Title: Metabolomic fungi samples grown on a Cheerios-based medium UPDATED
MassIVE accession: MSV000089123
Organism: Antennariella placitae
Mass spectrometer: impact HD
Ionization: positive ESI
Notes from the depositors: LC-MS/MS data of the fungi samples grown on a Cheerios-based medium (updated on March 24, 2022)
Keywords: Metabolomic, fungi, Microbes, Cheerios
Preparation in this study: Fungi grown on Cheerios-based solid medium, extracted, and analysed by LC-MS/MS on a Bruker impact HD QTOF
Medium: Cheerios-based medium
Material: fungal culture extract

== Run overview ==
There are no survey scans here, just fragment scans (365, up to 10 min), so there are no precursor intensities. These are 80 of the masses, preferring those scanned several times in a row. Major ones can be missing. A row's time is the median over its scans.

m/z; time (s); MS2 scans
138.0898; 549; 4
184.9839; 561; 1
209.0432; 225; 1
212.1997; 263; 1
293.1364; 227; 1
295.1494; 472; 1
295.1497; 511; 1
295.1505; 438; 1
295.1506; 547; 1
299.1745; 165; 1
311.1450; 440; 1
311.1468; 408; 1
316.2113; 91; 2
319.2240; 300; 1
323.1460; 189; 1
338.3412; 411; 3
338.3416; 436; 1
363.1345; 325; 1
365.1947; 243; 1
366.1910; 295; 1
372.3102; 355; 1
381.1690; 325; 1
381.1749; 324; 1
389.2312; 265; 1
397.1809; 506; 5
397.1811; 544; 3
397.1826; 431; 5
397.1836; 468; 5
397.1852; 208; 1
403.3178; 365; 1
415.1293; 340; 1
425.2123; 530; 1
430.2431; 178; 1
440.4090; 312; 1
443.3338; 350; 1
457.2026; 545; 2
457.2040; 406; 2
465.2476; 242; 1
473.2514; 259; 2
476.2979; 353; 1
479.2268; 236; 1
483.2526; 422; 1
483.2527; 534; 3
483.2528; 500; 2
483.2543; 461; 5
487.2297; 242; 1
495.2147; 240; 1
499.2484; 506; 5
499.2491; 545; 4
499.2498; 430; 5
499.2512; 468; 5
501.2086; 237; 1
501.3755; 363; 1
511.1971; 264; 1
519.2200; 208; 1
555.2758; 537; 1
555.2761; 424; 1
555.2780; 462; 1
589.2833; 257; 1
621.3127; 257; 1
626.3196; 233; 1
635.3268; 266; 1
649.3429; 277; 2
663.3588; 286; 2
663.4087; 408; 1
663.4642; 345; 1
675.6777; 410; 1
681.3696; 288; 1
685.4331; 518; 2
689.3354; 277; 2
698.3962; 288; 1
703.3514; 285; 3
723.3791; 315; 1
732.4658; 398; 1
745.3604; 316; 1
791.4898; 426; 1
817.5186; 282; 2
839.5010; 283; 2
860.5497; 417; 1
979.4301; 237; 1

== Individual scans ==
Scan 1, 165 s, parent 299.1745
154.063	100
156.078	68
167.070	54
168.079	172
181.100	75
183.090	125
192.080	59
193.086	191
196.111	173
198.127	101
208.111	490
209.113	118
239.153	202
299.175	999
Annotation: Level 2: Roquefortine A | C18H22N2O2 | [M+H]+ | O=C(C)OC1C(C)CN(C)C2Cc3c[nH]c4cccc(c34)C12 Regioisomers cannot be ruled out by MS2.
Peak formulas, by exact mass: 181.100 = C14H13+; 183.090 = C12H11N2+; 196.111 = C14H14N+; 198.127 = C14H16N+; 208.111 = C15H14N+ (C3H9NO2 lost); 239.153 = C16H19N2+ (C2H4O2 lost); 299.175 = C18H23N2O2+ precursor

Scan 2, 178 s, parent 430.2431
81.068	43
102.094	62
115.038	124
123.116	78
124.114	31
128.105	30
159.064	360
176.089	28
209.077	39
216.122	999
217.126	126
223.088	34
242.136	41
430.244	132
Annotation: Ion C21H36NO8+, likely [M+H]+ of C21H35NO8; structure open. This scan alone may not settle the call. (p = 0.76).
Peak formulas, by exact mass: 115.038 = C5H7O3+; 123.116 = C9H15+; 216.122 = C10H18NO4+; 430.244 = C21H36NO8+ precursor
Structure candidates for C21H35NO8 [M+H]+, most likely first: COC(=O)CCC(=O)OCCN1C(C)(C)CC(OC(=O)CCC(=O)OC)CC1(C)C: 0.35; something else: 0.65

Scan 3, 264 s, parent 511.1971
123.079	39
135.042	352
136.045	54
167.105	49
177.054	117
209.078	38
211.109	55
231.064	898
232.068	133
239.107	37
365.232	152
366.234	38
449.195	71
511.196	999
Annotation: Ion C28H31O9+, likely [M+H]+ of C28H30O9; structure open. (p = 0.91).
Peak formulas, by exact mass: 167.105 = C10H15O2+; 177.054 = C10H9O3+; 231.064 = C13H11O4+; 239.107 = C16H15O2+; 449.195 = C27H29O6+ (CH2O3 lost); 511.196 = C28H31O9+ precursor
Structure candidates for C28H30O9 [M+H]+, most likely first: Terreulactone A, COc1ccc(-c2cc3c(c(=O)o2)CC2(O)C(C)(CCC45OC(=O)C(OC)(C(=O)C24C)C5(C)C)O3)cc1: 0.34; Millmerranone E, COc1ccc(-c2cc3c(c(=O)o2)CC2(O)C(C)(CCC4(O)C(C)(C)C5=C(OCO5)C(=O)C24C)O3)cc1: 0.23; something else: 0.43

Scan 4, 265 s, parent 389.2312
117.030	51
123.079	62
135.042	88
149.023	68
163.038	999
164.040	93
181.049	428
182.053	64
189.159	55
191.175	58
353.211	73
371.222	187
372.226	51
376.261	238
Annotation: [M+H]+ of C23H32O5; a weak lead is Mer-NF5003E, CC1CCC2C(C)(C)C(O)CCC2(C)C12Cc1c(O)cc(CO)c(C=O)c1O2 or something close to it. (p = 0.59).
Peak formulas, by exact mass: 149.023 = C8H5O3+; 163.038 = C9H7O3+; 181.049 = C9H9O4+; 353.211 = C23H29O3+ (2 H2O lost); 371.222 = C23H31O4+ (H2O lost)
Structure candidates for C23H32O5 [M+H]+, most likely first: Mer-NF5003E, CC1CCC2C(C)(C)C(O)CCC2(C)C12Cc1c(O)cc(CO)c(C=O)c1O2: 0.34; Myrothecisin D, CC1CCC2C(=CCC(O)C2(C)C)C1(C)Cc1c(O)cc(CO)c(C=O)c1O: 0.19; CC1CCC2C(C)(C)C(O)CCC2(C)C12Cc1c(cc(CO)c(C=O)c1O)O2: 0.13; something else: 0.34

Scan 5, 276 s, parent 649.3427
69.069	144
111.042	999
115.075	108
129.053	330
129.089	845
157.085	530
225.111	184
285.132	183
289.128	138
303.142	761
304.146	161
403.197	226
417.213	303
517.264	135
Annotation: Ion C31H53O14+, likely [M+H]+ of C31H52O14; structure open. (p = 0.73).
Peak formulas, by exact mass: 69.069 = C5H9+; 115.075 = C6H11O2+; 157.085 = C8H13O3+; 225.111 = C12H17O4+; 285.132 = C14H21O6+; 289.128 = C13H21O7+; 303.142 = C14H23O7+; 403.197 = C19H31O9+; 417.213 = C20H33O9+; 517.264 = C25H41O11+

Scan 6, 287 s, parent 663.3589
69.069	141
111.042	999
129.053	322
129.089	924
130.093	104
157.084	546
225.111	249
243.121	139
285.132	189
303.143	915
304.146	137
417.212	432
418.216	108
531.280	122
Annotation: Ion C32H55O14+, likely [M+H]+ of C32H54O14; structure open. Some main peaks are unassigned, so the spectrum may be mixed.

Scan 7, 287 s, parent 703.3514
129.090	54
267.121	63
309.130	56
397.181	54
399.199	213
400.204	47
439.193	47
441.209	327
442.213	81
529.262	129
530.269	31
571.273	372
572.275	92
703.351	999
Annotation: Likely CCC(C)C(OC(C)=O)C(=O)OC(C(=O)OC(C(=O)OC(C(=O)OCC(O)C(O)C(O)C(O)CO)C(C)CC)C(C)CC)C(C)CC (C32H56O15, [M+Na]+). This ion alone may not settle the call. (p = 0.73).
Peak formulas, by exact mass: 129.090 = C7H13O2+; 309.130 = C14H22NaO6+; 397.181 = C18H30NaO8+; 439.193 = C20H32NaO9+; 571.273 = C26H44NaO12+; 703.351 = C32H56NaO15+ precursor

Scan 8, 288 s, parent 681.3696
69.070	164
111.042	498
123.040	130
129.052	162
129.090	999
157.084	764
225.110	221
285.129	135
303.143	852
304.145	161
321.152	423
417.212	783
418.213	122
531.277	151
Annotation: Elutes with scan 7, and together they fit one molecule, C32H56O15, as [M+Na]+ there and [M+H]+ here. Likely CCC(C)C(OC(C)=O)C(=O)OC(C(=O)OC(C(=O)OC(C(=O)OCC(O)C(O)C(O)C(O)CO)C(C)CC)C(C)CC)C(C)CC (C32H56O15, [M+H]+). (p = 0.79).
Peak formulas, by exact mass: 69.070 = C5H9+; 129.090 = C7H13O2+; 303.143 = C14H23O7+; 321.152 = C14H25O8+; 417.212 = C20H33O9+; 531.277 = C26H43O11+
Structure candidates for C32H56O15 [M+H]+, most likely first: CCC(C)C(OC(C)=O)C(=O)OC(C(=O)OC(C(=O)OC(C(=O)OCC(O)C(O)C(O)C(O)CO)C(C)CC)C(C)CC)C(C)CC: 0.79; something else: 0.21

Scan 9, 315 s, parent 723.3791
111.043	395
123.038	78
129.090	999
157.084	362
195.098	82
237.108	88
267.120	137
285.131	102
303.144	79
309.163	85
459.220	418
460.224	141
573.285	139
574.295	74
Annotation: Ion C34H59O16+, likely [M+H]+ of C34H58O16; structure open. (p = 0.95).
Peak formulas, by exact mass: 111.043 = C6H7O2+; 129.090 = C7H13O2+; 157.084 = C8H13O3+; 285.131 = C14H21O6+; 303.144 = C14H23O7+; 309.163 = C24H21+; 459.220 = C22H35O10+; 573.285 = C28H45O12+

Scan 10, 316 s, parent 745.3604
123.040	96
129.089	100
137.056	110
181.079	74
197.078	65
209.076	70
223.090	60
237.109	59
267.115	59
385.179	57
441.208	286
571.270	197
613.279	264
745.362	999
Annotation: Comes out with scan 9, and the two masses fit one molecule, C34H58O16, as [M+H]+ there and [M+Na]+ here. The ion is then C34H58NaO16+.
Peak formulas, by exact mass: 613.279 = C28H46NaO13+; 745.362 = C34H58NaO16+ precursor

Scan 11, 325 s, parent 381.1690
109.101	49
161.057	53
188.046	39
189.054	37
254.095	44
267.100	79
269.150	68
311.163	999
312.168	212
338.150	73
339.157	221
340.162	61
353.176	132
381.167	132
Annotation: Ion C23H25O5+, likely [M+H]+ of C23H24O5; structure open. (p = 0.91).
Peak formulas, by exact mass: 109.101 = C8H13+; 267.100 = C17H15O3+; 311.163 = C20H23O3+ (C3H2O2 lost); 339.157 = C21H23O4+ (C2H2O lost); 353.176 = C22H25O4+ (CO lost); 381.167 = C23H25O5+ precursor
Structure candidates for C23H24O5 [M+H]+, most likely first: rotiorin, CCC(C)C=C(C)C=CC1=CC2=CC3=C(C(C)=O)C(=O)OC3(C)C(=O)C2=CO1: 0.35; CCC(C)C=C(C)C=CC1=CC2=CC(=O)C3(C)OC(=O)C(C(C)=O)=C3C2=CO1: 0.20; something else: 0.45

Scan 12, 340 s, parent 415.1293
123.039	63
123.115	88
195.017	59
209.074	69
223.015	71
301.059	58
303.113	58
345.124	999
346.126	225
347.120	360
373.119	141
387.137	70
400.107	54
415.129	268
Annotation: Ion C23H24ClO5+, likely [M+H]+ of C23H23ClO5; structure open. (p = 0.74).
Peak formulas, by exact mass: 223.015 = C11H8ClO3+; 303.113 = C18H20ClO2+; 345.124 = C20H22ClO3+ (C3H2O2 lost); 373.119 = C21H22ClO4+ (C2H2O lost); 387.137 = C22H24ClO4+ (CO lost); 415.129 = C23H24ClO5+ precursor
Structure candidates for C23H23ClO5 [M+H]+, most likely first: Rubrorotiorin, CCC(C)C=C(C)C=CC1=CC2=C(Cl)C(=O)C3(C)OC(=O)C(C(C)=O)=C3C2=CO1: 0.35; CCC(C)C=C(C)C=CC1=CC2=C(Cl)C3=C(C(C)=O)C(=O)OC3(C)C(=O)C2=CO1: 0.16; something else: 0.49

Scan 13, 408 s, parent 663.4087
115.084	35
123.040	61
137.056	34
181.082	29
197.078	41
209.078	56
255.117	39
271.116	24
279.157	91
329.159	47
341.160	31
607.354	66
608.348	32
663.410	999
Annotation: Ion C35H60NaO10+, likely [M+Na]+ of C35H60O10; structure open. This scan alone may not settle the call. (p = 0.72).
Peak formulas, by exact mass: 341.160 = C17H25O7+; 608.348 = C31H53NaO10+•; 663.410 = C35H60NaO10+ precursor

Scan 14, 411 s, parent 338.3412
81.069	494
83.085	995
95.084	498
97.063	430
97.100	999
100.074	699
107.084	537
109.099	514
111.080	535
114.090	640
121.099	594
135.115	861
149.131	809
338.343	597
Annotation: Ion C22H44NO+, likely [M+H]+ of C22H43NO; structure open. (p = 0.96).
Peak formulas, by exact mass: 81.069 = C6H9+; 83.085 = C6H11+; 97.063 = C6H9O+; 97.100 = C7H13+; 107.084 = C8H11+; 111.080 = C7H11O+; 135.115 = C10H15+; 338.343 = C22H44NO+ precursor

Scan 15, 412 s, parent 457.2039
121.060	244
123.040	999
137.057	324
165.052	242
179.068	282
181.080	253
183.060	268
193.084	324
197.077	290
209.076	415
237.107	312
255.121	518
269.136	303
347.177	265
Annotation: Ion C20H34NaO10+, likely [M+Na]+ of C20H34O10; structure open. This scan alone may not settle the call. (p = 0.80).
Peak formulas, by exact mass: 165.052 = C7H10NaO3+; 179.068 = C8H12NaO3+

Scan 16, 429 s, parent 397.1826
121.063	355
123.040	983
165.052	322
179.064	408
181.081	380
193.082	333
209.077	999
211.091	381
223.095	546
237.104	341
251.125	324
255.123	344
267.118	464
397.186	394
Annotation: Ion C18H30NaO8+, likely [M+Na]+ of C18H30O8; structure open. This scan alone may not settle the call. (p = 0.84).
Peak formulas, by exact mass: 165.052 = C7H10NaO3+; 251.125 = C12H20NaO4+; 267.118 = C12H20NaO5+; 397.186 = C18H30NaO8+ precursor

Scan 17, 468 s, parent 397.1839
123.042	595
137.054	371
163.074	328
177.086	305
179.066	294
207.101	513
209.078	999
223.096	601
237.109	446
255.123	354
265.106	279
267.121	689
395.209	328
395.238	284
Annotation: Ion C18H30NaO8+, likely [M+Na]+ of C18H30O8; structure open. This scan alone may not settle the call. (p = 0.84).
Peak formulas, by exact mass: 163.074 = C8H12NaO2+; 207.101 = C12H15O3+

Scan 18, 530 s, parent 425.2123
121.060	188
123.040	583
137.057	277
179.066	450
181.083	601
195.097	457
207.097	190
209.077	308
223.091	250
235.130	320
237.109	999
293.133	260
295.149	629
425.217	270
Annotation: Ion C20H34NaO8+, likely [M+Na]+ of C20H34O8; structure open. (p = 0.90).
Peak formulas, by exact mass: 179.066 = C8H12NaO3+; 207.097 = C10H16NaO3+; 235.130 = C12H20NaO3+; 293.133 = C14H22NaO5+; 295.149 = C14H24NaO5+; 425.217 = C20H34NaO8+ precursor

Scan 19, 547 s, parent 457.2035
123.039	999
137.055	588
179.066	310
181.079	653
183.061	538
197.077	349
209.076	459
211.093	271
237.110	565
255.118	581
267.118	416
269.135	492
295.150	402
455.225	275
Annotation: Ion C20H34NaO10+, likely [M+Na]+ of C20H34O10; structure open. This scan alone may not settle the call. (p = 0.79).
Peak formulas, by exact mass: 179.066 = C8H12NaO3+; 211.093 = C9H16NaO4+; 267.118 = C12H20NaO5+; 269.135 = C12H22NaO5+; 295.150 = C14H24NaO5+

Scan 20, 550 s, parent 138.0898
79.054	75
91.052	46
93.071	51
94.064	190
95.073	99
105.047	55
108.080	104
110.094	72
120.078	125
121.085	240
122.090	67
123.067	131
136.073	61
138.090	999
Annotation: Ion C8H12NO+, likely [M+H]+ of C8H11NO; structure open. (p = 0.90).
Peak formulas, by exact mass: 79.054 = C6H7+ (C2H5NO lost); 93.071 = C7H9+ (CH3NO lost); 94.064 = C6H8N+ (C2H4O lost); 108.080 = C7H10N+ (CH2O lost); 138.090 = C8H12NO+ precursor

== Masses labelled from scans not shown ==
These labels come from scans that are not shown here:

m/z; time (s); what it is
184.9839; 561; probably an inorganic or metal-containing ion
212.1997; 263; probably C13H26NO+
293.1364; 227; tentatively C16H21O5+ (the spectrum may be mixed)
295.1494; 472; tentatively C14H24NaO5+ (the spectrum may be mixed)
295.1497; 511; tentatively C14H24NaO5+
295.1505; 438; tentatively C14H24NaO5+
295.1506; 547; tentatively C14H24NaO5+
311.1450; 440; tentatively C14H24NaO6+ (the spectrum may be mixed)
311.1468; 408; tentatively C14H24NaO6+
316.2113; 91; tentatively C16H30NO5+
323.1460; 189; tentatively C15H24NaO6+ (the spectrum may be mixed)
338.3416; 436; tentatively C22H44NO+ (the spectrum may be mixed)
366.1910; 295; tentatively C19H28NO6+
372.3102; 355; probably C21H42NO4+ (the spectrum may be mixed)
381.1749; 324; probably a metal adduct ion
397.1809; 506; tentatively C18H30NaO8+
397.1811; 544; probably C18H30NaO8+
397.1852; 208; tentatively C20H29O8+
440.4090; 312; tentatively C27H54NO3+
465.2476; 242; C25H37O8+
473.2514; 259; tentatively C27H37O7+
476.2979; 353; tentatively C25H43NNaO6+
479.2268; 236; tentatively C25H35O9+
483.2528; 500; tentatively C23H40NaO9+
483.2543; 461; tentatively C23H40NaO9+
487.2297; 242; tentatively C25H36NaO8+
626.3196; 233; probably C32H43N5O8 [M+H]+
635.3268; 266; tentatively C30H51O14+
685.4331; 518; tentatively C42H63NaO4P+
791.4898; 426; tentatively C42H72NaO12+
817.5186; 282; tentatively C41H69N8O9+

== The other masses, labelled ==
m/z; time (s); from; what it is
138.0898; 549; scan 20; probably C8H11NO [M+H]+
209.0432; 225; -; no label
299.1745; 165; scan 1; putatively Roquefortine A, C18H22N2O2 [M+H]+
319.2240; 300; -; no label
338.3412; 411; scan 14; probably C22H43NO [M+H]+
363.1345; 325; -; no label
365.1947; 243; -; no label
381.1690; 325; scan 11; probably C23H24O5 [M+H]+
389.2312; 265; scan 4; tentatively Mer-NF5003E or an isomer, C23H32O5 [M+H]+
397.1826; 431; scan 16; probably C18H30O8 [M+Na]+
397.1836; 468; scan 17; probably C18H30O8 [M+Na]+
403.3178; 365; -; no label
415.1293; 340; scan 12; probably C23H23ClO5 [M+H]+
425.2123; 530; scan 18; probably C20H34O8 [M+Na]+
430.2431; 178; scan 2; probably C21H35NO8 [M+H]+
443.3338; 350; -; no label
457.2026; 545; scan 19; probably C20H34O10 [M+Na]+
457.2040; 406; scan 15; probably C20H34O10 [M+Na]+
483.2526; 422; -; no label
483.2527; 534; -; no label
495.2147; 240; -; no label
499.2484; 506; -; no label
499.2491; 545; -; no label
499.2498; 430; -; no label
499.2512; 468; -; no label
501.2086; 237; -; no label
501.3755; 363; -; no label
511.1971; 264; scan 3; probably C28H30O9 [M+H]+
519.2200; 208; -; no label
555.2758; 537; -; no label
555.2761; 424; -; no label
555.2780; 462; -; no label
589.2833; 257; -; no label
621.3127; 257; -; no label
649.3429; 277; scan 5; probably C31H52O14 [M+H]+
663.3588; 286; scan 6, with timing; probably [M+H-H2O]+ of the molecule that gives 681.3696 (C32H56O15)
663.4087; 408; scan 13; probably C35H60O10 [M+Na]+
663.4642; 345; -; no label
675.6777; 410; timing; probably [2M+H]+ of the molecule that gives 338.3412 (C22H43NO)
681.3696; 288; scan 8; likely CCC(C)C(OC(C)=O)C(=O)OC(C(=O)OC(C(=O)OC(C(=O)OCC(O)C(O)C(O)C(O)CO)C(C)CC)C(C)CC)C(C)CC, C32H56O15 [M+H]+
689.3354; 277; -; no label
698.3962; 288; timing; probably [M+NH4]+ of the molecule that gives 681.3696 (C32H56O15)
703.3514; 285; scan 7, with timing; probably [M+Na]+ of the molecule that gives 681.3696 (C32H56O15)
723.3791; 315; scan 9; probably C34H58O16 [M+H]+
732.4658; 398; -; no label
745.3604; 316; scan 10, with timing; probably [M+Na]+ of the molecule that gives 723.3791 (C34H58O16)
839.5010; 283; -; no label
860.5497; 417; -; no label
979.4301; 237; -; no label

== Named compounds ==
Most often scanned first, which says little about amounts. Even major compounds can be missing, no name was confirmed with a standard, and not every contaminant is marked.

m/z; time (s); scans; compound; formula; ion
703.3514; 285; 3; likely CCC(C)C(OC(C)=O)C(=O)OC(C(=O)OC(C(=O)OC(C(=O)OCC(O)C(O)C(O)C(O)CO)C(C)CC)C(C)CC)C(C)CC; C32H56O15; probably [M+Na]+
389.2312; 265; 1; tentatively Mer-NF5003E or an isomer; C23H32O5; [M+H]+
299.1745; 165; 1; putatively Roquefortine A; C18H22N2O2; [M+H]+